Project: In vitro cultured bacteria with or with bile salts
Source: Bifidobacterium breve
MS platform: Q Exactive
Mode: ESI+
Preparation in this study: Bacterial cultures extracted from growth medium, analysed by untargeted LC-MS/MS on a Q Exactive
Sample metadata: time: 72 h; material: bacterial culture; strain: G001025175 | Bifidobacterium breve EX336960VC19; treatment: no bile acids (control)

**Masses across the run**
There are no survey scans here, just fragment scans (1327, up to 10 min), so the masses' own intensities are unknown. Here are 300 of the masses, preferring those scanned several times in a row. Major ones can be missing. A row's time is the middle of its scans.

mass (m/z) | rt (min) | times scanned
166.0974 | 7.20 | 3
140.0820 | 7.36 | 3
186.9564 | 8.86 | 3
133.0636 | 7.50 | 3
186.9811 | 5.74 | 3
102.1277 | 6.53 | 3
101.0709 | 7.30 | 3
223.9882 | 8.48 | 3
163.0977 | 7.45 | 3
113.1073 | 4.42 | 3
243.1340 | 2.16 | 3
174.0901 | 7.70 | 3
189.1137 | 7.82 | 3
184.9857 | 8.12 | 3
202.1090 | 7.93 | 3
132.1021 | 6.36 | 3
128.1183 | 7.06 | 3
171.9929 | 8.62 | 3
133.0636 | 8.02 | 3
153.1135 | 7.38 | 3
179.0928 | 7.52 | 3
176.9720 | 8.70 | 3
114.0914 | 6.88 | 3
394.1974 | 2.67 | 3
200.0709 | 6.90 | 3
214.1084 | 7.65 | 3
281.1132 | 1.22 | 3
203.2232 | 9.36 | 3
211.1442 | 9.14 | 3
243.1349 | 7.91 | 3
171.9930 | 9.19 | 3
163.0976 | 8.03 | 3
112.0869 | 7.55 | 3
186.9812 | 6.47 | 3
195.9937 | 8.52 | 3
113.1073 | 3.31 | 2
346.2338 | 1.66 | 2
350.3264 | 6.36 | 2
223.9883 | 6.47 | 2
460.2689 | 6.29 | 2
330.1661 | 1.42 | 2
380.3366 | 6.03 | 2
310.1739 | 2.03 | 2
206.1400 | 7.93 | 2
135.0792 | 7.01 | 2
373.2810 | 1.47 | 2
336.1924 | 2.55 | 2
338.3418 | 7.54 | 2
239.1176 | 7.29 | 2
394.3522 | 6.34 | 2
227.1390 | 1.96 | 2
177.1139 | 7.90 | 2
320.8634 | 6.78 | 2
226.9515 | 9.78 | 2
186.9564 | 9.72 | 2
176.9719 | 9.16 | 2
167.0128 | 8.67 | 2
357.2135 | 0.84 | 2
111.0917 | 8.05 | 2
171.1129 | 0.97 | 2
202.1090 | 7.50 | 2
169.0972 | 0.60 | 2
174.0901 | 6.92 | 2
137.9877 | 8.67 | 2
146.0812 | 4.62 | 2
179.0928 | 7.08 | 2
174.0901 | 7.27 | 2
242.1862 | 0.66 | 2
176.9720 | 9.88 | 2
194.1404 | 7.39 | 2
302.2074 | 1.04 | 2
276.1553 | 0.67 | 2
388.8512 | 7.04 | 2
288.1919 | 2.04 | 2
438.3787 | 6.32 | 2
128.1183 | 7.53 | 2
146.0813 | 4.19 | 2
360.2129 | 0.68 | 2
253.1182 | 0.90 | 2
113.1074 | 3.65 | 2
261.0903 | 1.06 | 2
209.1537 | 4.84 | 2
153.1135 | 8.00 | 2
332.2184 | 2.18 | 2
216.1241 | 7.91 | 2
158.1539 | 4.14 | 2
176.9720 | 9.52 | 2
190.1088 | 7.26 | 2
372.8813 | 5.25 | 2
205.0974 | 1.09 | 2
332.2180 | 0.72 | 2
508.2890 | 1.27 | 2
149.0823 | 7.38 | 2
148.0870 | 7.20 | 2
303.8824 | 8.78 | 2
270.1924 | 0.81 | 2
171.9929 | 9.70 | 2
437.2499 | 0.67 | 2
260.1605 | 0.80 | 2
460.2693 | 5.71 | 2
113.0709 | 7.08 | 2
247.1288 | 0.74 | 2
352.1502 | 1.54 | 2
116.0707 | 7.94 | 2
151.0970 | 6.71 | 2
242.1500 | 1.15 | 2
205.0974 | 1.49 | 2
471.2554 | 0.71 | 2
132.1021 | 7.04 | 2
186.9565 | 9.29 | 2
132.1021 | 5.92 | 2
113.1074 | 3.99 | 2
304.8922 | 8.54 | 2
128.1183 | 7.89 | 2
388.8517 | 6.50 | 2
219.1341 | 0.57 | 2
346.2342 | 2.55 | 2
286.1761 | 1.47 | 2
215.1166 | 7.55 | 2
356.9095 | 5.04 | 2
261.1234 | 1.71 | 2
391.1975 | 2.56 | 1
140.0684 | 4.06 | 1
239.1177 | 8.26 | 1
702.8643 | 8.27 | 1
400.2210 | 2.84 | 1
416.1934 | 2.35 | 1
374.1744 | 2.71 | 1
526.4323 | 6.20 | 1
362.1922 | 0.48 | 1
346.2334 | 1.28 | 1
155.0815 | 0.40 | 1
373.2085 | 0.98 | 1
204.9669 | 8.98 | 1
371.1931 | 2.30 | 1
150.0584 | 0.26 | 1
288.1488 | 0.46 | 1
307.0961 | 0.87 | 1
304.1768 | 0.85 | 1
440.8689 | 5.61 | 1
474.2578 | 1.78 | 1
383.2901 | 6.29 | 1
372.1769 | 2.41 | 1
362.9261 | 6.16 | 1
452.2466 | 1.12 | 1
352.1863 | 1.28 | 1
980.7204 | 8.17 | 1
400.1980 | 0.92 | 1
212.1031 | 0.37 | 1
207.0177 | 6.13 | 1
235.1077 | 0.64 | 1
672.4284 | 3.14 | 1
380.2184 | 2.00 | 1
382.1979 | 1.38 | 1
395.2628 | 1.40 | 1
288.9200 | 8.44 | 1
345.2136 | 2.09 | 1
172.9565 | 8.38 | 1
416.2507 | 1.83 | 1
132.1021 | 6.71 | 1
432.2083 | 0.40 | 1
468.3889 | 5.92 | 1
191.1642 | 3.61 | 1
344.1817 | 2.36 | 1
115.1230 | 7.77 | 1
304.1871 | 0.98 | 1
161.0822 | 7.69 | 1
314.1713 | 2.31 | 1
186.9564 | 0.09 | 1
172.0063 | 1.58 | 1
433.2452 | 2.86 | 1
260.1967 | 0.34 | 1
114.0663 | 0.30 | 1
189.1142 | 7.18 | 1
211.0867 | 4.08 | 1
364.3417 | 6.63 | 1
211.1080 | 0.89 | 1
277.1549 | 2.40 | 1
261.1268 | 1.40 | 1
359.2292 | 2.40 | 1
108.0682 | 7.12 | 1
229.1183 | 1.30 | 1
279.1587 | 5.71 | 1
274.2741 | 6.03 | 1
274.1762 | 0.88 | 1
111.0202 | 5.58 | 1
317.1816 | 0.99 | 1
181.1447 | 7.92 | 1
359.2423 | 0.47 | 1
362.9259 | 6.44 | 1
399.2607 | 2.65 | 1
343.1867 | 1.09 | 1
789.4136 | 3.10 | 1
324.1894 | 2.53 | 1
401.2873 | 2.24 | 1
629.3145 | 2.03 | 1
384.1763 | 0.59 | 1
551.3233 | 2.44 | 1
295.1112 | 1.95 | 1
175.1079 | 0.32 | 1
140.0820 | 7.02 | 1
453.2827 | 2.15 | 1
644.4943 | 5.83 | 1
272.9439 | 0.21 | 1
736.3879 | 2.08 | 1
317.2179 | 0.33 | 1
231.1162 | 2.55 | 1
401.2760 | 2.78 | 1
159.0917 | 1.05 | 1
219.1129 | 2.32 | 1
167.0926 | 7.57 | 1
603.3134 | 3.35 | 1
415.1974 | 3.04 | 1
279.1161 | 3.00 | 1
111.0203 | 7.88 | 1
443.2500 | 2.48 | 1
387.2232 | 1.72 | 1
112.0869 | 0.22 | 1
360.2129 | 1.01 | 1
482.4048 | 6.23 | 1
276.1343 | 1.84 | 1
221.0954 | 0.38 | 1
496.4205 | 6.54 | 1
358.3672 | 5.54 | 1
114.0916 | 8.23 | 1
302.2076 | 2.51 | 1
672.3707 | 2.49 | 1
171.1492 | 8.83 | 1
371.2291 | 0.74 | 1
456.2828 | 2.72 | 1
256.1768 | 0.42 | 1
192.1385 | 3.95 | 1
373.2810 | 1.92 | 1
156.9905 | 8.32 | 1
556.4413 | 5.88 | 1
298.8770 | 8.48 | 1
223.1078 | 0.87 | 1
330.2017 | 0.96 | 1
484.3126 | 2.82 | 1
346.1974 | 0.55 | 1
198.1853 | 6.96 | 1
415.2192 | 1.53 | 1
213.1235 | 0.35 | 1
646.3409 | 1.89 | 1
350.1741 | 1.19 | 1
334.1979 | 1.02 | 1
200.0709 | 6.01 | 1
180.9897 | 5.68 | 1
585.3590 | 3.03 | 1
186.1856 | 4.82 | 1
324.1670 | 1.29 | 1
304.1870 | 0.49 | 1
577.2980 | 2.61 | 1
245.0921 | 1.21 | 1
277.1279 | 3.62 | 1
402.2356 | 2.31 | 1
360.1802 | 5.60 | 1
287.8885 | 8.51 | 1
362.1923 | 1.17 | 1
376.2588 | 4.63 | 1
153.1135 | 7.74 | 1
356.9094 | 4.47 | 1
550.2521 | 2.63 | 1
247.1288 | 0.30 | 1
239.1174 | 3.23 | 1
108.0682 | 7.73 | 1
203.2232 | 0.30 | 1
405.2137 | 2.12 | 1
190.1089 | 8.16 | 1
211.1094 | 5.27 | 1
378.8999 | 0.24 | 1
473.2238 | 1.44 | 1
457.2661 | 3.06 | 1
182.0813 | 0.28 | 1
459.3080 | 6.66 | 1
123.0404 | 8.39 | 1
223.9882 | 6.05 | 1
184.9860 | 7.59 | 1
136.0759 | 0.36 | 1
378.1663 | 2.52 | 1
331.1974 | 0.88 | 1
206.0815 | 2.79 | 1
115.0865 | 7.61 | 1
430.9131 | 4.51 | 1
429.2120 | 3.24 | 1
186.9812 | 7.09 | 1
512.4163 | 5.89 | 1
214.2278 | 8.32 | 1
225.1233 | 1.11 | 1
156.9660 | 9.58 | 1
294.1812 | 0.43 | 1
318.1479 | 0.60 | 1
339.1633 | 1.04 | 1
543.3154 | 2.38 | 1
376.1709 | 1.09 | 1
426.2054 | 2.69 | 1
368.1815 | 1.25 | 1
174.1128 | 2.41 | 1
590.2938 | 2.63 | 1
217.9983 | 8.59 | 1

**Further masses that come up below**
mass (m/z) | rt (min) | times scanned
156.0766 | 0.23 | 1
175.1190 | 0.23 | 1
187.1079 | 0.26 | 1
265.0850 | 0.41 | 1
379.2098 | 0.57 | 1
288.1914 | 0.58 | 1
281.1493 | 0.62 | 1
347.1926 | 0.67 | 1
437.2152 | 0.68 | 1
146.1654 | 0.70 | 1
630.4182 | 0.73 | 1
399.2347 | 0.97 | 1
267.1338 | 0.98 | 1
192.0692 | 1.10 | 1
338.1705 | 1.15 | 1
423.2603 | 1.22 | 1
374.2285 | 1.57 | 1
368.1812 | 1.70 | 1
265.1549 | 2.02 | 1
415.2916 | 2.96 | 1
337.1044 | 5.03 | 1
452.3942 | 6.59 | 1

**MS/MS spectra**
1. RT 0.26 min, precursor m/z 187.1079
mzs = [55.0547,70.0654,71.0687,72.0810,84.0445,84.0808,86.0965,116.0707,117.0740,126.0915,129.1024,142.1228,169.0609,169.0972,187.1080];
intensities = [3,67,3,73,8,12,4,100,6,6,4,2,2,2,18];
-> [M+H]+ of C8H14N2O3; probably Alanyl-proline, CC(N)C(=O)N1CCCC1C(=O)O or a near isomer. Confidence 0.72. Likely class: Carboxylic acids and derivatives.
Annotated peaks: m/z 70.0654 C4H8N+; m/z 72.0810 C4H10N+; m/z 84.0445 C4H6NO+; m/z 84.0808 C5H10N+; m/z 116.0707 C5H10NO2+ (C3H5NO lost); m/z 126.0915 C7H12NO+ (CH3NO2 lost); m/z 187.1080 C8H15N2O3+ precursor

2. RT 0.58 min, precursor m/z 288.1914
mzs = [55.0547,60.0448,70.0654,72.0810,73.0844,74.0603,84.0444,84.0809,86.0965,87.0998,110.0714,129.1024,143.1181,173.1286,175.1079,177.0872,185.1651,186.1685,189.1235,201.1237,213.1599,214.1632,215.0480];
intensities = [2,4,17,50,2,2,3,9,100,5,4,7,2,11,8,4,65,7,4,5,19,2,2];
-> [M+H]+ of C13H25N3O4; a weak lead is Ile-Val-Gly, CCC(C)C(N)C(=O)NC(C(=O)NCC(=O)O)C(C)C or something close to it. Confidence 0.51. Likely class: Polypeptides.
Possible structures for C13H25N3O4 [M+H]+ (probability): Ile-Val-Gly, CCC(C)C(N)C(=O)NC(C(=O)NCC(=O)O)C(C)C, p=0.43; Val-Ile-Gly, CCC(C)C(NC(=O)C(N)C(C)C)C(=O)NCC(=O)O, p=0.04; not listed, p=0.53
Annotated peaks: m/z 70.0654 C4H8N+; m/z 72.0810 C4H10N+; m/z 84.0809 C5H10N+; m/z 86.0965 C5H12N+; m/z 129.1024 C6H13N2O+; m/z 173.1286 C8H17N2O2+; m/z 175.1079 C7H15N2O3+; m/z 185.1651 C10H21N2O+; m/z 201.1237 C9H17N2O3+ (C4H9NO lost); m/z 213.1599 C11H21N2O2+ (C2H5NO2 lost)

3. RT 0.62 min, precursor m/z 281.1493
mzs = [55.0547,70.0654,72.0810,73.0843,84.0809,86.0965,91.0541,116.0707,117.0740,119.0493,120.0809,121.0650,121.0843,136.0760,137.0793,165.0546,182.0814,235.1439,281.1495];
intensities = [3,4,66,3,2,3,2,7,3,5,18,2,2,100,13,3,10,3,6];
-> [M+H]+ of C14H20N2O4; a weak lead is Val-Tyr, CC(C)C(N)C(=O)NC(Cc1ccc(O)cc1)C(=O)O or something close to it. Confidence 0.69. Likely class: Carboxylic acids and derivatives.
Possible structures for C14H20N2O4 [M+H]+ (probability): Val-Tyr, CC(C)C(N)C(=O)NC(Cc1ccc(O)cc1)C(=O)O, p=0.22; Tyrosyl-Valine, CC(C)C(NC(=O)C(N)Cc1ccc(O)cc1)C(=O)O, p=0.05; not listed, p=0.73
Annotated peaks: m/z 72.0810 C4H10N+; m/z 116.0707 C5H10NO2+; m/z 119.0493 C8H7O+; m/z 120.0809 C8H10N+; m/z 136.0760 C8H10NO+; m/z 182.0814 C9H12NO3+ (C5H9NO lost); m/z 281.1495 C14H21N2O4+ precursor

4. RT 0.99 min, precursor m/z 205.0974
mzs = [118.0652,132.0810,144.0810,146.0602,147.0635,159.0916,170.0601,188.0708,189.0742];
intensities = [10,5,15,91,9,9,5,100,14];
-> Putatively Tryptophan (C11H12N2O2, [M+H]+): NC(Cc1c[nH]c2ccccc12)C(=O)O The spectrum does not separate it from O=C(O)CNCc1c[nH]c2ccccc12. Belongs to Organoheterocyclic compounds / Indoles and derivatives.
Annotated peaks: m/z 118.0652 C8H8N+ (C3H5NO2 lost); m/z 132.0810 C9H10N+ (C2H3NO2 lost); m/z 144.0810 C10H10N+ (CH3NO2 lost); m/z 146.0602 C9H8NO+ (C2H5NO lost); m/z 159.0916 C10H11N2+ (CH2O2 lost); m/z 170.0601 C11H8NO+ (H2O + NH3 lost); m/z 188.0708 C11H10NO2+ (NH3 lost)

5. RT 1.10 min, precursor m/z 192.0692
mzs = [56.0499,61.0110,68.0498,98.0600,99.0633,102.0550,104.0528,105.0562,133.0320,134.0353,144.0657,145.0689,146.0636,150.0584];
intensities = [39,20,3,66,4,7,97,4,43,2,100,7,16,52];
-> [M+H]+ of N-acetyl-dl-methionine (C7H13NO3S); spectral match. CSCCC(NC(C)=O)C(=O)O Ambiguous: CCCC(=O)NC(CS)C(=O)O fits too. (Organic acids and derivatives / Carboxylic acids and derivatives).
Annotated peaks: m/z 56.0499 C3H6N+; m/z 61.0110 C2H5S+; m/z 98.0600 C5H8NO+ (C2H6O2S lost); m/z 102.0550 C4H8NO2+ (C3H6OS lost); m/z 104.0528 C4H10NS+ (C3H4O3 lost); m/z 133.0320 C5H9O2S+ (C2H5NO lost); m/z 144.0657 C6H10NO3+ (CH4S lost); m/z 146.0636 C6H12NOS+ (CH2O2 lost); m/z 150.0584 C5H12NO2S+ (C2H2O lost)

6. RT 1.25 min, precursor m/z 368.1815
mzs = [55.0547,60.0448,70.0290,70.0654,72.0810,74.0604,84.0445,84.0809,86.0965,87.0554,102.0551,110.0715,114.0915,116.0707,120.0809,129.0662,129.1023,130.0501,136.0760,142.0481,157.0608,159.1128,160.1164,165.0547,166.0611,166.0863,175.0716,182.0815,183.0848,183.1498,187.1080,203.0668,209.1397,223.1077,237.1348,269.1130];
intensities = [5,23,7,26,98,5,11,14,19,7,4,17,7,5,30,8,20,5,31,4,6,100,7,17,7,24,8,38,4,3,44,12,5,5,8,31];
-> [M+H]+ of C17H25N3O6; a weak lead is Ser-Val-Tyr, CC(C)C(NC(=O)C(N)CO)C(=O)NC(Cc1ccc(O)cc1)C(=O)O or something close to it. Confidence 0.52.
Possible structures for C17H25N3O6 [M+H]+ (probability): Ser-Val-Tyr, CC(C)C(NC(=O)C(N)CO)C(=O)NC(Cc1ccc(O)cc1)C(=O)O, p=0.28; Val-Ser-Tyr, CC(C)C(N)C(=O)NC(CO)C(=O)NC(Cc1ccc(O)cc1)C(=O)O, p=0.05; not listed, p=0.67
Annotated peaks: m/z 55.0547 C4H7+; m/z 60.0448 C2H6NO+; m/z 70.0290 C3H4NO+; m/z 70.0654 C4H8N+; m/z 72.0810 C4H10N+; m/z 74.0604 C3H8NO+; m/z 84.0445 C4H6NO+; m/z 84.0809 C5H10N+; m/z 86.0965 C5H12N+; m/z 87.0554 C3H7N2O+; m/z 110.0715 C5H8N3+; m/z 114.0915 C6H12NO+; m/z 116.0707 C5H10NO2+; m/z 120.0809 C8H10N+; m/z 129.0662 C5H9N2O2+; m/z 129.1023 C6H13N2O+; m/z 130.0501 C5H8NO3+; m/z 136.0760 C8H10NO+; m/z 157.0608 C6H9N2O3+; m/z 159.1128 C7H15N2O2+; m/z 165.0547 C9H9O3+; m/z 166.0863 C9H12NO2+; m/z 175.0716 C6H11N2O4+; m/z 182.0815 C9H12NO3+; m/z 187.1080 C8H15N2O3+; m/z 203.0668 C7H11N2O5+; m/z 223.1077 C11H15N2O3+; m/z 269.1130 C12H17N2O5+ (C5H9NO lost)

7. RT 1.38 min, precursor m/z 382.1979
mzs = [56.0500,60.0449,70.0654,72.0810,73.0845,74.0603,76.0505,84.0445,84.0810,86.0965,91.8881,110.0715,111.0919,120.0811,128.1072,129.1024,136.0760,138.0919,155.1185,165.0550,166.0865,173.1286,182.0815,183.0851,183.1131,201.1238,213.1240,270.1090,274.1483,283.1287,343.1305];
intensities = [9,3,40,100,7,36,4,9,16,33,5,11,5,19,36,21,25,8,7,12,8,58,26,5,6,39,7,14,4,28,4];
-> [M+H]+ of C18H27N3O6; a weak lead is Val-Thr-Tyr, CC(C)C(N)C(=O)NC(C(=O)NC(Cc1ccc(O)cc1)C(=O)O)C(C)O or something close to it. Confidence 0.52. Likely class: Polypeptides.
Annotated peaks: m/z 56.0500 C3H6N+; m/z 70.0654 C4H8N+; m/z 72.0810 C4H10N+; m/z 74.0603 C3H8NO+; m/z 84.0445 C4H6NO+; m/z 84.0810 C5H10N+; m/z 86.0965 C5H12N+; m/z 110.0715 C5H8N3+; m/z 111.0919 C6H11N2+; m/z 120.0811 C8H10N+; m/z 128.1072 C7H14NO+; m/z 129.1024 C6H13N2O+; m/z 136.0760 C8H10NO+; m/z 138.0919 C8H12NO+; m/z 155.1185 C8H15N2O+; m/z 165.0550 C9H9O3+; m/z 166.0865 C9H12NO2+; m/z 173.1286 C8H17N2O2+; m/z 182.0815 C9H12NO3+; m/z 183.1131 C9H15N2O2+; m/z 201.1238 C9H17N2O3+; m/z 213.1240 C10H17N2O3+; m/z 270.1090 C11H16N3O5+; m/z 283.1287 C13H19N2O5+ (C5H9NO lost)

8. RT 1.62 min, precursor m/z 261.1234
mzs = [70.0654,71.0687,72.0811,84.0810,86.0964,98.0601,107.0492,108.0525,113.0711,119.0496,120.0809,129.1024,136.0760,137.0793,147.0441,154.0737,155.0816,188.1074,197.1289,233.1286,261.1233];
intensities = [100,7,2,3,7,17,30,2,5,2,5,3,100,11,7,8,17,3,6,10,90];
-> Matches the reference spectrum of cyclo(tyrosyl-prolyl). Formula C14H16N2O3, ion [M+H]+, structure O=C1NC(Cc2ccc(O)cc2)C(=O)N2CCCC12. Belongs to Organic acids and derivatives / Carboxylic acids and derivatives.
Annotated peaks: m/z 70.0654 C4H8N+ pyrrolinium (proline/pyrrolidine immonium); m/z 98.0601 C5H8NO+; m/z 107.0492 C7H7O+ hydroxybenzyl; m/z 113.0711 C5H9N2O+; m/z 119.0496 C8H7O+; m/z 136.0760 C8H10NO+ tyrosine immonium; m/z 147.0441 C9H7O2+; m/z 155.0816 C7H11N2O2+ from *C1NC(=O)C2CCCN2C1=O; m/z 188.1074 C12H14NO+ (C2H3NO2 lost); m/z 233.1286 C13H17N2O2+ (CO lost); m/z 261.1233 C14H17N2O3+ precursor

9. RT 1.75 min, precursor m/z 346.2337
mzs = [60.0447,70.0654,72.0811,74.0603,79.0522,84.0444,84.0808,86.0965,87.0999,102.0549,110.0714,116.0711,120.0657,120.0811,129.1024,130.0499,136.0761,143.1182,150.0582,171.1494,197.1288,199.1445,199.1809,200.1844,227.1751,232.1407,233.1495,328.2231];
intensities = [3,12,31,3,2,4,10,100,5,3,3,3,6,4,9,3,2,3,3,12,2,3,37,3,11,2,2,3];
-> [M+H]+ of C16H31N3O5; a weak lead is Leu-Leu-Thr, CC(C)CC(N)C(=O)NC(CC(C)C)C(=O)NC(C(=O)O)C(C)O or something close to it. Confidence 0.50. Likely class: Polypeptides.
Annotated peaks: m/z 70.0654 C4H8N+; m/z 72.0811 C4H10N+; m/z 84.0444 C4H6NO+; m/z 84.0808 C5H10N+; m/z 86.0965 C5H12N+; m/z 120.0657 C4H10NO3+; m/z 129.1024 C6H13N2O+; m/z 171.1494 C9H19N2O+; m/z 199.1809 C11H23N2O+; m/z 227.1751 C12H23N2O2+

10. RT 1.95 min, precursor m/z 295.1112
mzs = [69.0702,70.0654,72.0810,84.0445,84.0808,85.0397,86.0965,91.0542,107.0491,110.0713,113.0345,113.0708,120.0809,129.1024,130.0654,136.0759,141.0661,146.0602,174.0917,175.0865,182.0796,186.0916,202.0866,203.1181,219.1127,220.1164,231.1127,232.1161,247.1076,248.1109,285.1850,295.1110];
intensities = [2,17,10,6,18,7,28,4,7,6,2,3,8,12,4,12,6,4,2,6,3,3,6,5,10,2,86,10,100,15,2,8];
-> [M+H]+ of C14H18N2O3S; a weak lead is CSCCC1NC(=O)C(Cc2ccc(O)cc2)NC1=O or something close to it. Confidence 0.51.
Annotated peaks: m/z 70.0654 C4H8N+; m/z 72.0810 C4H10N+; m/z 84.0445 C4H6NO+; m/z 84.0808 C5H10N+; m/z 85.0397 C3H5N2O+; m/z 86.0965 C5H12N+; m/z 107.0491 C7H7O+; m/z 120.0809 C8H10N+; m/z 129.1024 C6H13N2O+; m/z 130.0654 C9H8N+; m/z 136.0759 C8H10NO+; m/z 141.0661 C6H9N2O2+; m/z 146.0602 C9H8NO+; m/z 175.0865 C10H11N2O+; m/z 202.0866 C12H12NO2+ (C2H7NOS lost); m/z 203.1181 C12H15N2O+ (C2H4O2S lost); m/z 219.1127 C12H15N2O2+ (C2H4OS lost); m/z 231.1127 C13H15N2O2+ (CH4OS lost); m/z 247.1076 C13H15N2O3+ (CH4S lost); m/z 295.1110 C14H19N2O3S+ precursor

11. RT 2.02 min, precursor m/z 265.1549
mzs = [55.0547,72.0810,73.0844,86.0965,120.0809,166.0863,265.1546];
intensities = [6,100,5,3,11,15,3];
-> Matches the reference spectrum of Valylphenylalanine. Formula C14H20N2O3, ion [M+H]+, structure C(C)(C)C(N)C(=O)NC(Cc1ccccc1)C(=O)O. (Organic acids and derivatives > Carboxylic acids and derivatives).
Annotated peaks: m/z 55.0547 C4H7+; m/z 72.0810 C4H10N+ valine immonium; m/z 86.0965 C5H12N+; m/z 120.0809 C8H10N+ phenylalanine immonium; m/z 166.0863 C9H12NO2+ from *NC(Cc1ccccc1)C(=O)O; m/z 265.1546 C14H21N2O3+ precursor

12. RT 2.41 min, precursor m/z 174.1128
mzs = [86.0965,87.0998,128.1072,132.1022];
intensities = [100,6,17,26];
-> Level 2: N-acetyl-l-leucine | C8H15NO3 | [M+H]+ | CC(=O)NC(CC(C)C)C(=O)O Isomers are not excluded. Class: Organic acids and derivatives / Carboxylic acids and derivatives.
Annotated peaks: m/z 86.0965 C5H12N+ (C3H4O3 lost); m/z 128.1072 C7H14NO+ (CH2O2 lost); m/z 132.1022 C6H14NO2+ (C2H2O lost)

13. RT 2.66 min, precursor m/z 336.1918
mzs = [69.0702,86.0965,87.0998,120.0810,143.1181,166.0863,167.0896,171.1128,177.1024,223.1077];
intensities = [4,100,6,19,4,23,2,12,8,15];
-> [M+H]+ of C17H25N3O4; a weak lead is Ile-Gly-Phe, CCC(C)C(N)C(=O)NCC(=O)NC(Cc1ccccc1)C(=O)O or something close to it. Confidence 0.61. Likely class: Polypeptides.
Annotated peaks: m/z 69.0702 C5H9+; m/z 86.0965 C5H12N+; m/z 120.0810 C8H10N+; m/z 143.1181 C7H15N2O+; m/z 166.0863 C9H12NO2+; m/z 171.1128 C8H15N2O2+; m/z 177.1024 C10H13N2O+; m/z 223.1077 C11H15N2O3+

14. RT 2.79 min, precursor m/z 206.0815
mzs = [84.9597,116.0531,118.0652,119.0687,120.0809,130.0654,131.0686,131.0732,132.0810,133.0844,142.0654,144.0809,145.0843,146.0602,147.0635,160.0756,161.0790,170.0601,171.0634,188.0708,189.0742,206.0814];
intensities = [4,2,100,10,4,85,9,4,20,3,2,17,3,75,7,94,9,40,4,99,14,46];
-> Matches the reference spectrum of Indolelactic acid. Formula C11H11NO3, ion [M+H]+, structure O=C(O)C(O)Cc1c[nH]c2ccccc12. (Organoheterocyclic compounds / Indoles and derivatives).
Annotated peaks: m/z 118.0652 C8H8N+ from *c1c[nH]c2ccccc12; m/z 130.0654 C9H8N+ indolylmethyl (quinolinium); m/z 132.0810 C9H10N+ from *Cc1c[nH]c2ccccc12; m/z 142.0654 C10H8N+ (CH2O2 + H2O lost); m/z 144.0809 C10H10N+ (CH2O3 lost); m/z 146.0602 C9H8NO+ (C2H4O2 lost); m/z 160.0756 C10H10NO+ (CH2O2 lost); m/z 170.0601 C11H8NO+ (2 H2O lost); m/z 188.0708 C11H10NO2+ (H2O lost); m/z 206.0814 C11H12NO3+ precursor

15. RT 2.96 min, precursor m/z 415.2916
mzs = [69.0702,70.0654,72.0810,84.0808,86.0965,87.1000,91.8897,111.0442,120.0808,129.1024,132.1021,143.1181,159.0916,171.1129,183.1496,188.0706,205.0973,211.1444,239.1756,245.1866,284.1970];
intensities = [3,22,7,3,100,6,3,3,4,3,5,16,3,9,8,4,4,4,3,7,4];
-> [M+H]+ of C20H38N4O5; a weak lead is CC(C)CC(NC(=O)C(CC(C)C)NC(=O)C(NC(=O)C(C)N)C(C)C)C(=O)O or something close to it. Confidence 0.50. Likely class: Polypeptides.
Annotated peaks: m/z 70.0654 C4H8N+; m/z 72.0810 C4H10N+; m/z 86.0965 C5H12N+; m/z 120.0808 C8H10N+; m/z 132.1021 C6H14NO2+; m/z 143.1181 C7H15N2O+; m/z 171.1129 C8H15N2O2+; m/z 183.1496 C10H19N2O+; m/z 188.0706 C11H10NO2+; m/z 245.1866 C12H25N2O3+

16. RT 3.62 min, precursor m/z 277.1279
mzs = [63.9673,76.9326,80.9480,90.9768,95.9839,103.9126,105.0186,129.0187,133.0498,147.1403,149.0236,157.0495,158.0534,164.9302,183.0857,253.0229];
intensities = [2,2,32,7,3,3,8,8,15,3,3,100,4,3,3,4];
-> Likely Triethyl citrate, CCOC(=O)CC(O)(CC(=O)OCC)C(=O)OCC (C12H20O7, [M+H]+). Confidence 0.84. Likely class: Carboxylic acids and derivatives.
Possible structures for C12H20O7 [M+H]+ (probability): Triethyl citrate, CCOC(=O)CC(O)(CC(=O)OCC)C(=O)OCC, p=0.84; not listed, p=0.16
Annotated peaks: m/z 105.0186 C3H5O4+; m/z 129.0187 C5H5O4+; m/z 133.0498 C5H9O4+; m/z 157.0495 C7H9O4+

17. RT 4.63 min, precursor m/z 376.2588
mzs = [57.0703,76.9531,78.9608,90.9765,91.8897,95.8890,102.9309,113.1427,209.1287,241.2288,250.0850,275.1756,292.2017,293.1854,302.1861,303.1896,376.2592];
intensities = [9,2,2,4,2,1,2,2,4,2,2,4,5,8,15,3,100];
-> Likely CC(C)(C)C(=O)Nc1cc(NC(=O)C(C)(C)C)cc(NC(=O)C(C)(C)C)c1 (C21H33N3O3, [M+H]+). Confidence 0.73.
Possible structures for C21H33N3O3 [M+H]+ (probability): CC(C)(C)C(=O)Nc1cc(NC(=O)C(C)(C)C)cc(NC(=O)C(C)(C)C)c1, p=0.73; not listed, p=0.27
Annotated peaks: m/z 57.0703 C4H9+ from *C(C)(C)C; m/z 209.1287 C11H17N2O2+; m/z 241.2288 C14H29N2O+; m/z 275.1756 C16H23N2O2+ from *c1cc(NC(=O)C(C)(C)C)cc(NC(=O)C(C)(C)C)c1; m/z 292.2017 C16H26N3O2+ from *Nc1cc(NC(=O)C(C)(C)C)cc(NC(=O)C(C)(C)C)c1; m/z 293.1854 C16H25N2O3+ (C5H9N lost); m/z 302.1861 C17H24N3O2+ (C4H10O lost); m/z 376.2592 C21H34N3O3+ precursor

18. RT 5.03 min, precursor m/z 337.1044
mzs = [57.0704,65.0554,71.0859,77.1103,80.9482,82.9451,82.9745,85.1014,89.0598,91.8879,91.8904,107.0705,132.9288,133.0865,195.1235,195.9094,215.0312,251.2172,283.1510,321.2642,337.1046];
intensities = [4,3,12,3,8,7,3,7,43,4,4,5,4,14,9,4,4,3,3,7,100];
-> Likely Diethylene glycol dibenzoate, O=C(OCCOCCOC(=O)c1ccccc1)c1ccccc1 (C18H18O5, [M+Na]+). Another ion of the same compound would help confirm this. Confidence 0.78.
Annotated peaks: m/z 57.0704 C4H9+; m/z 71.0859 C5H11+; m/z 82.9745 CNaO3+; m/z 85.1014 C6H13+; m/z 107.0705 C4H11O3+; m/z 215.0312 C10H8NaO4+; m/z 337.1046 C18H18NaO5+ precursor

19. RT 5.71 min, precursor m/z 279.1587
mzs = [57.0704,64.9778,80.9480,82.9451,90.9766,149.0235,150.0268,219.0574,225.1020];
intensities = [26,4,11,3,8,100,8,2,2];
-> [M+H]+ of C16H22O4; a weak lead is Dibutyl phthalate, CCCCOC(=O)c1ccccc1C(=O)OCCCC or something close to it. Confidence 0.52. Likely class: Benzene and substituted derivatives. This scan alone may not settle the call.
Annotated peaks: m/z 57.0704 C4H9+; m/z 149.0235 C8H5O3+

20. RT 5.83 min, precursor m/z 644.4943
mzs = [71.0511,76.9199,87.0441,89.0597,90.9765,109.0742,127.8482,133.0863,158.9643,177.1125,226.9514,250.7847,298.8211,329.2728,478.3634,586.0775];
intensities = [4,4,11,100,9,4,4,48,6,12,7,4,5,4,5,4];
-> [M+NH4]+ of C32H66O11; a weak lead is CCCCCCCCCCCCOCCOCCOCCOCCOCCOCCOCCOCCOCCOCCO or something close to it. Confidence 0.65. Likely class: Organooxygen compounds.
Annotated peaks: m/z 87.0441 C4H7O2+; m/z 89.0597 C4H9O2+; m/z 133.0863 C6H13O3+; m/z 177.1125 C8H17O4+

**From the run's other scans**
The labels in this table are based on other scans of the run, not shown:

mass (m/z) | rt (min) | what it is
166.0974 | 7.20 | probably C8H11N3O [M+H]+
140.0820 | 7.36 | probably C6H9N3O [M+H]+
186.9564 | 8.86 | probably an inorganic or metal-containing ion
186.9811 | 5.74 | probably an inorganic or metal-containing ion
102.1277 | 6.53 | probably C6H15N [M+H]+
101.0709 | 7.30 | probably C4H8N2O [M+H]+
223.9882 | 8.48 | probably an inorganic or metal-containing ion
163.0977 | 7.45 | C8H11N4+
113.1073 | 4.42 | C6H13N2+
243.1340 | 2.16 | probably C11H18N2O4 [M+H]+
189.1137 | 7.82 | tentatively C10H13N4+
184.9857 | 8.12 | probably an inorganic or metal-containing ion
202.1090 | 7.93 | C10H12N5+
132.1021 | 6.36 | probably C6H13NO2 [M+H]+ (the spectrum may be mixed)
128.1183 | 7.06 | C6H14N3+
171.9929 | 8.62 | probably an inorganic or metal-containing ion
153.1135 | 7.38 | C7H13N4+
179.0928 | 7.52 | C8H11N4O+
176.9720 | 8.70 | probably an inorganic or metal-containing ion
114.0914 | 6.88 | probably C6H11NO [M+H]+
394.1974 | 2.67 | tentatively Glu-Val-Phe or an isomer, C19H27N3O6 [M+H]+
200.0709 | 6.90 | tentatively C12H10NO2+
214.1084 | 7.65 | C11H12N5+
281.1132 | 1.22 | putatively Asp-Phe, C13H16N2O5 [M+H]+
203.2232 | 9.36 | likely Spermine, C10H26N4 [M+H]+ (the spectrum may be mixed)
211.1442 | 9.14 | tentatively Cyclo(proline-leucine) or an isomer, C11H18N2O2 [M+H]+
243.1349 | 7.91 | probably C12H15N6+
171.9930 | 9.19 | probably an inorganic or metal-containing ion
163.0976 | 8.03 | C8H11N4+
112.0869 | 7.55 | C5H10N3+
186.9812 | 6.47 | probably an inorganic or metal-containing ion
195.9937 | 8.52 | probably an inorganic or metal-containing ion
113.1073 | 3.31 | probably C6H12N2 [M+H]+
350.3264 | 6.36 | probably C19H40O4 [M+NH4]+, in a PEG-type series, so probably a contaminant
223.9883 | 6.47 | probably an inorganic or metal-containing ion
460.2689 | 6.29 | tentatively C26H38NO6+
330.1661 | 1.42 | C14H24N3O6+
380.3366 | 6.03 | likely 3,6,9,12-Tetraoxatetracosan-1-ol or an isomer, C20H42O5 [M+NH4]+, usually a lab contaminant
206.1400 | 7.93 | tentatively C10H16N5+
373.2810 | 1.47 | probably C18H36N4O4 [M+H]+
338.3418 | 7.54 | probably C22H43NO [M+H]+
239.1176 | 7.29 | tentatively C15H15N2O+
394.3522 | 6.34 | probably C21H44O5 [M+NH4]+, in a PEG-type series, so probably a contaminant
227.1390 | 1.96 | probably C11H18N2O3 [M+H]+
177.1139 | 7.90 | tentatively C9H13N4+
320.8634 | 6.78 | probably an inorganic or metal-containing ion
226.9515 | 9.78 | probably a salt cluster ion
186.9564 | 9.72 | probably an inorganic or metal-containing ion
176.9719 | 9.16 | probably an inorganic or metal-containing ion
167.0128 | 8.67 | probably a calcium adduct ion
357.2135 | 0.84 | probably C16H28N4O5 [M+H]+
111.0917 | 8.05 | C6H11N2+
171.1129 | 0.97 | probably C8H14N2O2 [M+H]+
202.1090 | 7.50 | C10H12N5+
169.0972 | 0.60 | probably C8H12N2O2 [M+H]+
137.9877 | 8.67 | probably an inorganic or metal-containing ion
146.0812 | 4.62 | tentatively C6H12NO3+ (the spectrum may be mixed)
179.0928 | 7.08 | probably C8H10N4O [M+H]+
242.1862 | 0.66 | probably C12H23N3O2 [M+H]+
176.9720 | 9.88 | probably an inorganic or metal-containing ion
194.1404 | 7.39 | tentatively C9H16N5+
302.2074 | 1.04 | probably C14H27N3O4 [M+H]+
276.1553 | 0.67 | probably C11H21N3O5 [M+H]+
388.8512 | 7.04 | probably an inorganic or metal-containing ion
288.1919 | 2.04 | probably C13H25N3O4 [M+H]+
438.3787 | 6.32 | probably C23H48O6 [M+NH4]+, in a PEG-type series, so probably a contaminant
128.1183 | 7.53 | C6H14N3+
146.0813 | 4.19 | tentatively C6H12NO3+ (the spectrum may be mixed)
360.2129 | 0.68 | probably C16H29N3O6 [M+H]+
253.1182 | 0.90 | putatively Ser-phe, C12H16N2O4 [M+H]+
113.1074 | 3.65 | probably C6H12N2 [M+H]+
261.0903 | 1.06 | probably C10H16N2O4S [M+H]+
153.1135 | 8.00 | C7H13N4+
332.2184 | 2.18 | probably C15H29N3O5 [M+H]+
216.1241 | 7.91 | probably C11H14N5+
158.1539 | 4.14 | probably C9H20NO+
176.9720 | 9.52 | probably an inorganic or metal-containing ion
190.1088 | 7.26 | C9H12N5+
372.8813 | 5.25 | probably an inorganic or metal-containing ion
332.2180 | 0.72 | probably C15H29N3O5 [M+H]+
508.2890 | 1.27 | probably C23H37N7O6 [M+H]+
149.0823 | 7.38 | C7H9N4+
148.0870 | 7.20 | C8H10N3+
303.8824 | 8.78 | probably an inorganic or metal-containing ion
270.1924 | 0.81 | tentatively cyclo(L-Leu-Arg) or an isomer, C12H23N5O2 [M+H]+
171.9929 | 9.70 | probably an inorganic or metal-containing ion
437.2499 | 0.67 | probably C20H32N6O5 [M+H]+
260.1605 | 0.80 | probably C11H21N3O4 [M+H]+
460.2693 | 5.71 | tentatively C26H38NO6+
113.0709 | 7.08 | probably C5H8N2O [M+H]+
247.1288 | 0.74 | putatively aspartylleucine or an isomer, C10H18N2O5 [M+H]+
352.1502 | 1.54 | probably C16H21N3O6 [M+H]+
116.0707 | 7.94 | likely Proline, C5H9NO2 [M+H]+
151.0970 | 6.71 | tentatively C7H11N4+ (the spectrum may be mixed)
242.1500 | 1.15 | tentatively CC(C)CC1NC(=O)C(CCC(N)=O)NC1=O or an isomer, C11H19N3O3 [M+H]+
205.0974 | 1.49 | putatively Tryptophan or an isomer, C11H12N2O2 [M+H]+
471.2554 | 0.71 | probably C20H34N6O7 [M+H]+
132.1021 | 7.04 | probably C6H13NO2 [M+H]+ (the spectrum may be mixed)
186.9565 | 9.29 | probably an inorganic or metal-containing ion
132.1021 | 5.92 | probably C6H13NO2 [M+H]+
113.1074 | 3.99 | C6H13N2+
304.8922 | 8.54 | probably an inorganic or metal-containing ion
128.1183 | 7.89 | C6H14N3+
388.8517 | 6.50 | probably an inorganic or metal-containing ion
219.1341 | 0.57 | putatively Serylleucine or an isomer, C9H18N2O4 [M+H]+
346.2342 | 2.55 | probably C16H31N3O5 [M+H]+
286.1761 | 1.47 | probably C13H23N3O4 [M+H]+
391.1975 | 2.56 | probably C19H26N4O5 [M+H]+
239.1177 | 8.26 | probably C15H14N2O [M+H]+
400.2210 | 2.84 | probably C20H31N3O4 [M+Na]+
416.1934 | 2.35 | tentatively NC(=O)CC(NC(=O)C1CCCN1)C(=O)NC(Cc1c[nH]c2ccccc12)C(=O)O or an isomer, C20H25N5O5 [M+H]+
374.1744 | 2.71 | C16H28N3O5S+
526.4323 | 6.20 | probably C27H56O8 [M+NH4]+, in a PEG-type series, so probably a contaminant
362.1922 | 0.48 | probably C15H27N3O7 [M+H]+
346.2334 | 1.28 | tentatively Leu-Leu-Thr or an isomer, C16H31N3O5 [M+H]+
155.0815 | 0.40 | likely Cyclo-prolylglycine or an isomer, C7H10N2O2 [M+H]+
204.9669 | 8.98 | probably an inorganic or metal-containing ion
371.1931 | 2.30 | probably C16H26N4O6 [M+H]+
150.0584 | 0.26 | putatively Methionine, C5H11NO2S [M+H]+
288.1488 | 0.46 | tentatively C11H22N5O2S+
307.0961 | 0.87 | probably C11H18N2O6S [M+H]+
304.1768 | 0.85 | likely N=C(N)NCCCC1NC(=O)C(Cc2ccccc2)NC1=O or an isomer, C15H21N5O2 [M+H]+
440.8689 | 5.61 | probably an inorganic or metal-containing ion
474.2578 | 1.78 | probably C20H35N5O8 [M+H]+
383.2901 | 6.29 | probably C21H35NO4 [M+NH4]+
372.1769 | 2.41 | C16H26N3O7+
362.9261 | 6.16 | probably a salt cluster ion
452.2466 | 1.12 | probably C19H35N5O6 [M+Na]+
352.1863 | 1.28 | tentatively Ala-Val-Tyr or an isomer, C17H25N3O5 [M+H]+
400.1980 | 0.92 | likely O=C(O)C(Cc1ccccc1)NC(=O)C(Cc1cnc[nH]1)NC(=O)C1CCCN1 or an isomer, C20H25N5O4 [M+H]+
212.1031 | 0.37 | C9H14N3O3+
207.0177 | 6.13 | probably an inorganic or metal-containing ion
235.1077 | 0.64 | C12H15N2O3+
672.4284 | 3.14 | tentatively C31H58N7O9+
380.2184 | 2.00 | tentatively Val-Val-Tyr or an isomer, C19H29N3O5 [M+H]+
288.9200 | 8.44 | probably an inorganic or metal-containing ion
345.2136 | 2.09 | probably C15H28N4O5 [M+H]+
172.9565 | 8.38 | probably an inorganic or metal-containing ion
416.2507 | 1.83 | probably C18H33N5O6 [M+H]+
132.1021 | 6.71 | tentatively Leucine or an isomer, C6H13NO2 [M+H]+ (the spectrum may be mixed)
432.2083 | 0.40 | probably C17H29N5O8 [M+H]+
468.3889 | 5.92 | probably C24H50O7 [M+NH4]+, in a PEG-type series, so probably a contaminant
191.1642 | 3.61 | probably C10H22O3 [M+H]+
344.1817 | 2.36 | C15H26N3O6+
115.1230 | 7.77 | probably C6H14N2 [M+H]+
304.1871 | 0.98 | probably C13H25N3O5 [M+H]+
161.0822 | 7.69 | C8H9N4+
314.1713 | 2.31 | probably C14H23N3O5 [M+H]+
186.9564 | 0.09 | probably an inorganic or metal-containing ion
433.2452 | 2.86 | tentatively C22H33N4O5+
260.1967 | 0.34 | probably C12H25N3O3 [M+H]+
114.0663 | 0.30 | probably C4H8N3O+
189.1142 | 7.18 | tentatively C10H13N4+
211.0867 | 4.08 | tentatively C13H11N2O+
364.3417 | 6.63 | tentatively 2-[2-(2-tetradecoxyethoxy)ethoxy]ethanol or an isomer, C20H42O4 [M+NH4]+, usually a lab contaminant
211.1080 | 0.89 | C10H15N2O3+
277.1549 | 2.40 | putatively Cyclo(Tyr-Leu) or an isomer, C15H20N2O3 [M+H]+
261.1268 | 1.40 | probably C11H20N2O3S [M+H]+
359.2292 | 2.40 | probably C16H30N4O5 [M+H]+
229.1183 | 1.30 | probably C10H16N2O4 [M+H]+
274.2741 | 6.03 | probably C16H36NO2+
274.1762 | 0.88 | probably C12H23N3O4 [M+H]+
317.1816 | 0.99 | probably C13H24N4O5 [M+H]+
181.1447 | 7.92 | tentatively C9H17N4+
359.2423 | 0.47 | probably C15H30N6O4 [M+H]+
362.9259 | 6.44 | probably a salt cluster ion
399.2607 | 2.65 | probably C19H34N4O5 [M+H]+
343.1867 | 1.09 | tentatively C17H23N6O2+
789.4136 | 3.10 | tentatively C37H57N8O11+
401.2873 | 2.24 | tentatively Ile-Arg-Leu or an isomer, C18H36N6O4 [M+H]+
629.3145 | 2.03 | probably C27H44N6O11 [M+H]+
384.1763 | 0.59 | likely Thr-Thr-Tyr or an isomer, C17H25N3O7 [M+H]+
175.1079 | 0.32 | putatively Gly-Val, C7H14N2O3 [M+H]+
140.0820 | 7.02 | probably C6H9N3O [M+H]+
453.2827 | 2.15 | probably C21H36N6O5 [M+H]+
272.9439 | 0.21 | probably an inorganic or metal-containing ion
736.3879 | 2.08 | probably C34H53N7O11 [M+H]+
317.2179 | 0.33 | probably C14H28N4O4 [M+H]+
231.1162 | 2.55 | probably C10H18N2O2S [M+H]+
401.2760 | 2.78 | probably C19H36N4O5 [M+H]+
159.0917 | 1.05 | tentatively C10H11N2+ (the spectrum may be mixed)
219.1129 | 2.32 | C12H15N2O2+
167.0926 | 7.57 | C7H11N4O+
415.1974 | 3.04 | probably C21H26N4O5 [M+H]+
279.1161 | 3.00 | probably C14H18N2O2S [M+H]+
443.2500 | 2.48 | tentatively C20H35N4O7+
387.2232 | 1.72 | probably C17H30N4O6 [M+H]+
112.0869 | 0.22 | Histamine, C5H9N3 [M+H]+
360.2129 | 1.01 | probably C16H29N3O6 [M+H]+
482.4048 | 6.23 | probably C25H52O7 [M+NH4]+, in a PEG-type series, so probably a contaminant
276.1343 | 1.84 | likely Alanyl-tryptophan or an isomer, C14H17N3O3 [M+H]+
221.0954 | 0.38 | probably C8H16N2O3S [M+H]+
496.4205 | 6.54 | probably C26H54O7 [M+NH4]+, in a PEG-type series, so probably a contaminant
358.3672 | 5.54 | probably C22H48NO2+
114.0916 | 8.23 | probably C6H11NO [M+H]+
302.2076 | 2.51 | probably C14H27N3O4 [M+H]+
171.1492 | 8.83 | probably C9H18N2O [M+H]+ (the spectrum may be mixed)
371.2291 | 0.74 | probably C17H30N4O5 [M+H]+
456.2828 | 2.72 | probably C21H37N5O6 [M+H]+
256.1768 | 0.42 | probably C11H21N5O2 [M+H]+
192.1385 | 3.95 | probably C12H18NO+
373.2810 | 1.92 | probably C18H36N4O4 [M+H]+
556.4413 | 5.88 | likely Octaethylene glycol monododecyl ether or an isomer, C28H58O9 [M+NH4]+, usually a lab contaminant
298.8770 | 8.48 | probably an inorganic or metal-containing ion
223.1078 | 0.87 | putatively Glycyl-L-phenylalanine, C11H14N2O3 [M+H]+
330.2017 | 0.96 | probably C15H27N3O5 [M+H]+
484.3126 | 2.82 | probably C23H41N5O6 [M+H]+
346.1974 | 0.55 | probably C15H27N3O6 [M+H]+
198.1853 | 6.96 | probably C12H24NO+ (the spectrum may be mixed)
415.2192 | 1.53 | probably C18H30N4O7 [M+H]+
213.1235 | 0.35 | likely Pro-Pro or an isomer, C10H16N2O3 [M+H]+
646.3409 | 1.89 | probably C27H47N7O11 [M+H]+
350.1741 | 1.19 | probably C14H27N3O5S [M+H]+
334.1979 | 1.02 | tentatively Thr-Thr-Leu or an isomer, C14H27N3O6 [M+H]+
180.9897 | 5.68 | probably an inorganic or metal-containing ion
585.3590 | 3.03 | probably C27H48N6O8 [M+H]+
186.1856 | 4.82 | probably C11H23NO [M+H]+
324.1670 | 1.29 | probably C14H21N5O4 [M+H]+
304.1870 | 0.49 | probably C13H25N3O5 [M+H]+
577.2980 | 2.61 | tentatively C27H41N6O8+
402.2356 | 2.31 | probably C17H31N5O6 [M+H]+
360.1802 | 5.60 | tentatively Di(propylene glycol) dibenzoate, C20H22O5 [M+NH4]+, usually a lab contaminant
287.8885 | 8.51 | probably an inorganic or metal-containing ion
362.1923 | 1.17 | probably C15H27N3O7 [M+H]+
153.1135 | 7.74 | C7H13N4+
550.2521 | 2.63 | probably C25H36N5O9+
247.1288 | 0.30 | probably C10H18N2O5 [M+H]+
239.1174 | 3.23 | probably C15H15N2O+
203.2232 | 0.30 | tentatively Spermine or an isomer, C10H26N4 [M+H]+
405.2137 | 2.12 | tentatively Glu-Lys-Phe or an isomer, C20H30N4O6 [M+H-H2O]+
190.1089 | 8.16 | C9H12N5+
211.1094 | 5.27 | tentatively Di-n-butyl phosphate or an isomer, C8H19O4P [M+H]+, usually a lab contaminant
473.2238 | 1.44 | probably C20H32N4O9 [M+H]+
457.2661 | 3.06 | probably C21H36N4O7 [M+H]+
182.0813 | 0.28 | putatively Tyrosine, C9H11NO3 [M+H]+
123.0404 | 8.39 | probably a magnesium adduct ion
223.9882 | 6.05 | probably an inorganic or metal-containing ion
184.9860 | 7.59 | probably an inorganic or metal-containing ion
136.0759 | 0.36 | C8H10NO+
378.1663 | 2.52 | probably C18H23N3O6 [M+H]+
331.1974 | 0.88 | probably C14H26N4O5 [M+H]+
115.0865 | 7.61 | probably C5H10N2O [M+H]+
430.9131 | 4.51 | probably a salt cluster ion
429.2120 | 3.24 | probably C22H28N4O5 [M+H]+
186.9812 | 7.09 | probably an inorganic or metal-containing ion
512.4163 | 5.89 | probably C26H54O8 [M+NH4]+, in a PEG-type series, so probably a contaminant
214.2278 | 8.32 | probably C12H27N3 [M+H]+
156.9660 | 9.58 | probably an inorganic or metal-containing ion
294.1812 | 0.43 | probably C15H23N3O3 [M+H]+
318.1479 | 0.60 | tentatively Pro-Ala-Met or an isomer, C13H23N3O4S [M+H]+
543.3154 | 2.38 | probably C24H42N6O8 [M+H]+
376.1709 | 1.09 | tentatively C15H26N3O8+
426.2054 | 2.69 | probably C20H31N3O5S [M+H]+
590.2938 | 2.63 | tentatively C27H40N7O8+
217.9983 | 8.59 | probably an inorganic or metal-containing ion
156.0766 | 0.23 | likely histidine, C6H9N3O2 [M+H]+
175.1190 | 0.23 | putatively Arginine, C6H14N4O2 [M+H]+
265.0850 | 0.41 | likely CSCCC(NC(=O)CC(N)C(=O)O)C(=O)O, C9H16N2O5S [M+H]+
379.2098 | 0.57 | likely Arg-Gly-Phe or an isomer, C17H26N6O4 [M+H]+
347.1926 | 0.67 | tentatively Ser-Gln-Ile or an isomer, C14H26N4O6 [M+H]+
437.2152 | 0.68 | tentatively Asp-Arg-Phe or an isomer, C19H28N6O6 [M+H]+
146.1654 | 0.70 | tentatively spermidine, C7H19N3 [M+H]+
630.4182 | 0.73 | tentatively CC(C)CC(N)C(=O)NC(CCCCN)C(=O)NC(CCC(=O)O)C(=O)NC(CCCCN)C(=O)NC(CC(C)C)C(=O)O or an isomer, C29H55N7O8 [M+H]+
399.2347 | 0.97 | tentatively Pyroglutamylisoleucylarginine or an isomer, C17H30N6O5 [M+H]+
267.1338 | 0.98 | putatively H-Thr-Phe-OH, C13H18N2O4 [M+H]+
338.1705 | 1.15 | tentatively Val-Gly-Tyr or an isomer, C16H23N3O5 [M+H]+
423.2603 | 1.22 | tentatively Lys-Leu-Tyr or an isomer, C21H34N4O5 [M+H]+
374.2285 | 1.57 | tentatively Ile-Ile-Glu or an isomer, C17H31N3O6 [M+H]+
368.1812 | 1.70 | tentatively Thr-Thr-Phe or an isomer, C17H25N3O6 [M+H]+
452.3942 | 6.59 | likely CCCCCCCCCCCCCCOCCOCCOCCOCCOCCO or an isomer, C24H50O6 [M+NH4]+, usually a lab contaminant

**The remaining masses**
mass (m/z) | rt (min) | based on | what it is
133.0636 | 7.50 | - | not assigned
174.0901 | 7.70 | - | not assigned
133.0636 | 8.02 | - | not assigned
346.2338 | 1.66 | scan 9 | tentatively Leu-Leu-Thr or an isomer, C16H31N3O5 [M+H]+
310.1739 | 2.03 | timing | probably [M+Na]+ of the molecule that gives 288.1919 (C13H25N3O4)
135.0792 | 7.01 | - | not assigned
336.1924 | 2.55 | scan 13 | tentatively Ile-Gly-Phe or an isomer, C17H25N3O4 [M+H]+
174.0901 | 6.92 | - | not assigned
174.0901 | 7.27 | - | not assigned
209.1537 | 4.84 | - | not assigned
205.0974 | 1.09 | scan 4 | putatively Tryptophan or an isomer, C11H12N2O2 [M+H]+
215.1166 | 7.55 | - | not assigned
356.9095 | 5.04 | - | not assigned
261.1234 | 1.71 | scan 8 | putatively cyclo(tyrosyl-prolyl), C14H16N2O3 [M+H]+
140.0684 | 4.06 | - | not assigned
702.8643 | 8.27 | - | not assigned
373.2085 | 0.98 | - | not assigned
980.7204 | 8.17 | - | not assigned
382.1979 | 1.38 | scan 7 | tentatively Val-Thr-Tyr or an isomer, C18H27N3O6 [M+H]+
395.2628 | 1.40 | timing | probably [M+Na]+ of the molecule that gives 373.2810 (C18H36N4O4)
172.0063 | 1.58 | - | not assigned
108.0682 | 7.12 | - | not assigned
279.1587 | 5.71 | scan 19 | tentatively Dibutyl phthalate or an isomer, C16H22O4 [M+H]+, usually a lab contaminant
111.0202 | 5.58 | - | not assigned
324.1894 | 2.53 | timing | probably [M+Na]+ of the molecule that gives 302.2076 (C14H27N3O4)
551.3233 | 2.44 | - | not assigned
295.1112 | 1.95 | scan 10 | tentatively CSCCC1NC(=O)C(Cc2ccc(O)cc2)NC1=O or an isomer, C14H18N2O3S [M+H]+
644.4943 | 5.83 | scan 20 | tentatively CCCCCCCCCCCCOCCOCCOCCOCCOCCOCCOCCOCCOCCOCCO or an isomer, C32H66O11 [M+NH4]+, usually a lab contaminant
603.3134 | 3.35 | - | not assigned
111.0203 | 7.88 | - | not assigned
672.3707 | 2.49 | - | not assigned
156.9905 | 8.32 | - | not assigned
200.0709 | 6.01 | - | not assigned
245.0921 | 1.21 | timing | probably [M+H-2H2O]+ of the molecule that gives 281.1132 (putatively Asp-Phe)
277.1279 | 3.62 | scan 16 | likely Triethyl citrate, C12H20O7 [M+H]+, usually a lab contaminant
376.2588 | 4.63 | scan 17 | likely CC(C)(C)C(=O)Nc1cc(NC(=O)C(C)(C)C)cc(NC(=O)C(C)(C)C)c1, C21H33N3O3 [M+H]+, usually a lab contaminant
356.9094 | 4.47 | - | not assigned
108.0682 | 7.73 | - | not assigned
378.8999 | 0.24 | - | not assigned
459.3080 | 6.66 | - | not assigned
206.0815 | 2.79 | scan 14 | putatively Indolelactic acid, C11H11NO3 [M+H]+
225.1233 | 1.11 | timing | probably [M+H-NH3]+ of the molecule that gives 242.1500 (tentatively CC(C)CC1NC(=O)C(CCC(N)=O)NC1=O or an isomer)
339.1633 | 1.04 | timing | probably [M+Na]+ of the molecule that gives 317.1816 (C13H24N4O5)
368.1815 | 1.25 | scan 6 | tentatively Ser-Val-Tyr or an isomer, C17H25N3O6 [M+H]+
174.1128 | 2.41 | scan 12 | putatively N-acetyl-l-leucine or an isomer, C8H15NO3 [M+H]+
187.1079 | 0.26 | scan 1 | likely Alanyl-proline or an isomer, C8H14N2O3 [M+H]+
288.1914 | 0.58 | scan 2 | tentatively Ile-Val-Gly or an isomer, C13H25N3O4 [M+H]+
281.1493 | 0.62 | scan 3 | tentatively Val-Tyr or an isomer, C14H20N2O4 [M+H]+
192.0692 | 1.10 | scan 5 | putatively N-acetyl-dl-methionine or an isomer, C7H13NO3S [M+H]+
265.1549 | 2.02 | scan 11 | putatively Valylphenylalanine, C14H20N2O3 [M+H]+
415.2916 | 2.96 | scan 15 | tentatively CC(C)CC(NC(=O)C(CC(C)C)NC(=O)C(NC(=O)C(C)N)C(C)C)C(=O)O or an isomer, C20H38N4O5 [M+H]+
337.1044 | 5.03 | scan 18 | likely Diethylene glycol dibenzoate, C18H18O5 [M+Na]+, usually a lab contaminant

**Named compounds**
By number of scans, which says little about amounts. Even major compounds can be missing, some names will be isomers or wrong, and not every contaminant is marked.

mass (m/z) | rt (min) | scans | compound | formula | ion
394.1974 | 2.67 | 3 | tentatively Glu-Val-Phe or an isomer | C19H27N3O6 | [M+H]+
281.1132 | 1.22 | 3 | putatively Asp-Phe | C13H16N2O5 | [M+H]+
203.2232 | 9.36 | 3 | likely Spermine (the spectrum may be mixed) | C10H26N4 | [M+H]+
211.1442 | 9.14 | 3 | tentatively Cyclo(proline-leucine) or an isomer | C11H18N2O2 | [M+H]+
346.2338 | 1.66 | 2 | tentatively Leu-Leu-Thr or an isomer | C16H31N3O5 | [M+H]+
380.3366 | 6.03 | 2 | likely 3,6,9,12-Tetraoxatetracosan-1-ol or an isomer, usually a lab contaminant | C20H42O5 | [M+NH4]+
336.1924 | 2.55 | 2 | tentatively Ile-Gly-Phe or an isomer | C17H25N3O4 | [M+H]+
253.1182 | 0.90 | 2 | putatively Ser-phe | C12H16N2O4 | [M+H]+
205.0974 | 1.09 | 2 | putatively Tryptophan or an isomer | C11H12N2O2 | [M+H]+
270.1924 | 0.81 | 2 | tentatively cyclo(L-Leu-Arg) or an isomer | C12H23N5O2 | [M+H]+
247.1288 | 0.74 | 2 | putatively aspartylleucine or an isomer | C10H18N2O5 | [M+H]+
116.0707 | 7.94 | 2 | likely Proline | C5H9NO2 | [M+H]+
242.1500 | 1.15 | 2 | tentatively CC(C)CC1NC(=O)C(CCC(N)=O)NC1=O or an isomer | C11H19N3O3 | [M+H]+
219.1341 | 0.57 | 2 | putatively Serylleucine or an isomer | C9H18N2O4 | [M+H]+
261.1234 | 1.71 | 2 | putatively cyclo(tyrosyl-prolyl) | C14H16N2O3 | [M+H]+
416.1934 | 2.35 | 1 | tentatively NC(=O)CC(NC(=O)C1CCCN1)C(=O)NC(Cc1c[nH]c2ccccc12)C(=O)O or an isomer | C20H25N5O5 | [M+H]+
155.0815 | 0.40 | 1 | likely Cyclo-prolylglycine or an isomer | C7H10N2O2 | [M+H]+
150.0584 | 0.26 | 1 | putatively Methionine | C5H11NO2S | [M+H]+
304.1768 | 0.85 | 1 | likely N=C(N)NCCCC1NC(=O)C(Cc2ccccc2)NC1=O or an isomer | C15H21N5O2 | [M+H]+
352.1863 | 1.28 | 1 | tentatively Ala-Val-Tyr or an isomer | C17H25N3O5 | [M+H]+
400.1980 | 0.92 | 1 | likely O=C(O)C(Cc1ccccc1)NC(=O)C(Cc1cnc[nH]1)NC(=O)C1CCCN1 or an isomer | C20H25N5O4 | [M+H]+
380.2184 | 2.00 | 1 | tentatively Val-Val-Tyr or an isomer | C19H29N3O5 | [M+H]+
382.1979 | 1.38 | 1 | tentatively Val-Thr-Tyr or an isomer | C18H27N3O6 | [M+H]+
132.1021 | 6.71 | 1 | tentatively Leucine or an isomer (the spectrum may be mixed) | C6H13NO2 | [M+H]+
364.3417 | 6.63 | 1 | tentatively 2-[2-(2-tetradecoxyethoxy)ethoxy]ethanol or an isomer, usually a lab contaminant | C20H42O4 | [M+NH4]+
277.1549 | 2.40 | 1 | putatively Cyclo(Tyr-Leu) or an isomer | C15H20N2O3 | [M+H]+
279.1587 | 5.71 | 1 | tentatively Dibutyl phthalate or an isomer, usually a lab contaminant | C16H22O4 | [M+H]+
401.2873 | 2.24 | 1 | tentatively Ile-Arg-Leu or an isomer | C18H36N6O4 | [M+H]+
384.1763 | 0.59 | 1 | likely Thr-Thr-Tyr or an isomer | C17H25N3O7 | [M+H]+
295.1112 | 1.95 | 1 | tentatively CSCCC1NC(=O)C(Cc2ccc(O)cc2)NC1=O or an isomer | C14H18N2O3S | [M+H]+
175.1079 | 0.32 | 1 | putatively Gly-Val | C7H14N2O3 | [M+H]+
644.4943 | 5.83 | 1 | tentatively CCCCCCCCCCCCOCCOCCOCCOCCOCCOCCOCCOCCOCCOCCO or an isomer, usually a lab contaminant | C32H66O11 | [M+NH4]+
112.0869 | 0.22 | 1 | Histamine | C5H9N3 | [M+H]+
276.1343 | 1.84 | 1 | likely Alanyl-tryptophan or an isomer | C14H17N3O3 | [M+H]+
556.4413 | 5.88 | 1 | likely Octaethylene glycol monododecyl ether or an isomer, usually a lab contaminant | C28H58O9 | [M+NH4]+
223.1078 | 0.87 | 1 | putatively Glycyl-L-phenylalanine | C11H14N2O3 | [M+H]+
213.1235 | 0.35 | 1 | likely Pro-Pro or an isomer | C10H16N2O3 | [M+H]+
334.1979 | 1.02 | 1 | tentatively Thr-Thr-Leu or an isomer | C14H27N3O6 | [M+H]+
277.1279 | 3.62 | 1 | likely Triethyl citrate, usually a lab contaminant | C12H20O7 | [M+H]+
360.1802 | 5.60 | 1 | tentatively Di(propylene glycol) dibenzoate, usually a lab contaminant | C20H22O5 | [M+NH4]+
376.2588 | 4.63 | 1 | likely CC(C)(C)C(=O)Nc1cc(NC(=O)C(C)(C)C)cc(NC(=O)C(C)(C)C)c1, usually a lab contaminant | C21H33N3O3 | [M+H]+
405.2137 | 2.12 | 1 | tentatively Glu-Lys-Phe or an isomer | C20H30N4O6 | [M+H-H2O]+
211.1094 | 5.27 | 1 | tentatively Di-n-butyl phosphate or an isomer, usually a lab contaminant | C8H19O4P | [M+H]+
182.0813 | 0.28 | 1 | putatively Tyrosine | C9H11NO3 | [M+H]+
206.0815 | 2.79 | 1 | putatively Indolelactic acid | C11H11NO3 | [M+H]+
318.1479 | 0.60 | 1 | tentatively Pro-Ala-Met or an isomer | C13H23N3O4S | [M+H]+
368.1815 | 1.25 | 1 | tentatively Ser-Val-Tyr or an isomer | C17H25N3O6 | [M+H]+
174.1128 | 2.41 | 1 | putatively N-acetyl-l-leucine or an isomer | C8H15NO3 | [M+H]+
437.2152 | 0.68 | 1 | tentatively Asp-Arg-Phe or an isomer | C19H28N6O6 | [M+H]+
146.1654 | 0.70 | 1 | tentatively spermidine | C7H19N3 | [M+H]+
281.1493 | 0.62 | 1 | tentatively Val-Tyr or an isomer | C14H20N2O4 | [M+H]+
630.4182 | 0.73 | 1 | tentatively CC(C)CC(N)C(=O)NC(CCCCN)C(=O)NC(CCC(=O)O)C(=O)NC(CCCCN)C(=O)NC(CC(C)C)C(=O)O or an isomer | C29H55N7O8 | [M+H]+
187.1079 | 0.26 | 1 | likely Alanyl-proline or an isomer | C8H14N2O3 | [M+H]+
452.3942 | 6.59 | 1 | likely CCCCCCCCCCCCCCOCCOCCOCCOCCOCCO or an isomer, usually a lab contaminant | C24H50O6 | [M+NH4]+
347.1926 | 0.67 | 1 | tentatively Ser-Gln-Ile or an isomer | C14H26N4O6 | [M+H]+
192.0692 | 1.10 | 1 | putatively N-acetyl-dl-methionine or an isomer | C7H13NO3S | [M+H]+
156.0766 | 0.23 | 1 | likely histidine | C6H9N3O2 | [M+H]+
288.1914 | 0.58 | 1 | tentatively Ile-Val-Gly or an isomer | C13H25N3O4 | [M+H]+
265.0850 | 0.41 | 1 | likely CSCCC(NC(=O)CC(N)C(=O)O)C(=O)O | C9H16N2O5S | [M+H]+
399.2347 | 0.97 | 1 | tentatively Pyroglutamylisoleucylarginine or an isomer | C17H30N6O5 | [M+H]+
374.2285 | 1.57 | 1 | tentatively Ile-Ile-Glu or an isomer | C17H31N3O6 | [M+H]+
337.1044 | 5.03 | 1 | likely Diethylene glycol dibenzoate, usually a lab contaminant | C18H18O5 | [M+Na]+
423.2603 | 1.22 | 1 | tentatively Lys-Leu-Tyr or an isomer | C21H34N4O5 | [M+H]+
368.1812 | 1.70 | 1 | tentatively Thr-Thr-Phe or an isomer | C17H25N3O6 | [M+H]+
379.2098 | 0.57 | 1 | likely Arg-Gly-Phe or an isomer | C17H26N6O4 | [M+H]+
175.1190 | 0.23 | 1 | putatively Arginine | C6H14N4O2 | [M+H]+
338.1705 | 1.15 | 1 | tentatively Val-Gly-Tyr or an isomer | C16H23N3O5 | [M+H]+
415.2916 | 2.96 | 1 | tentatively CC(C)CC(NC(=O)C(CC(C)C)NC(=O)C(NC(=O)C(C)N)C(C)C)C(=O)O or an isomer | C20H38N4O5 | [M+H]+
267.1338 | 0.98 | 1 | putatively H-Thr-Phe-OH | C13H18N2O4 | [M+H]+
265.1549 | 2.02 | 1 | putatively Valylphenylalanine | C14H20N2O3 | [M+H]+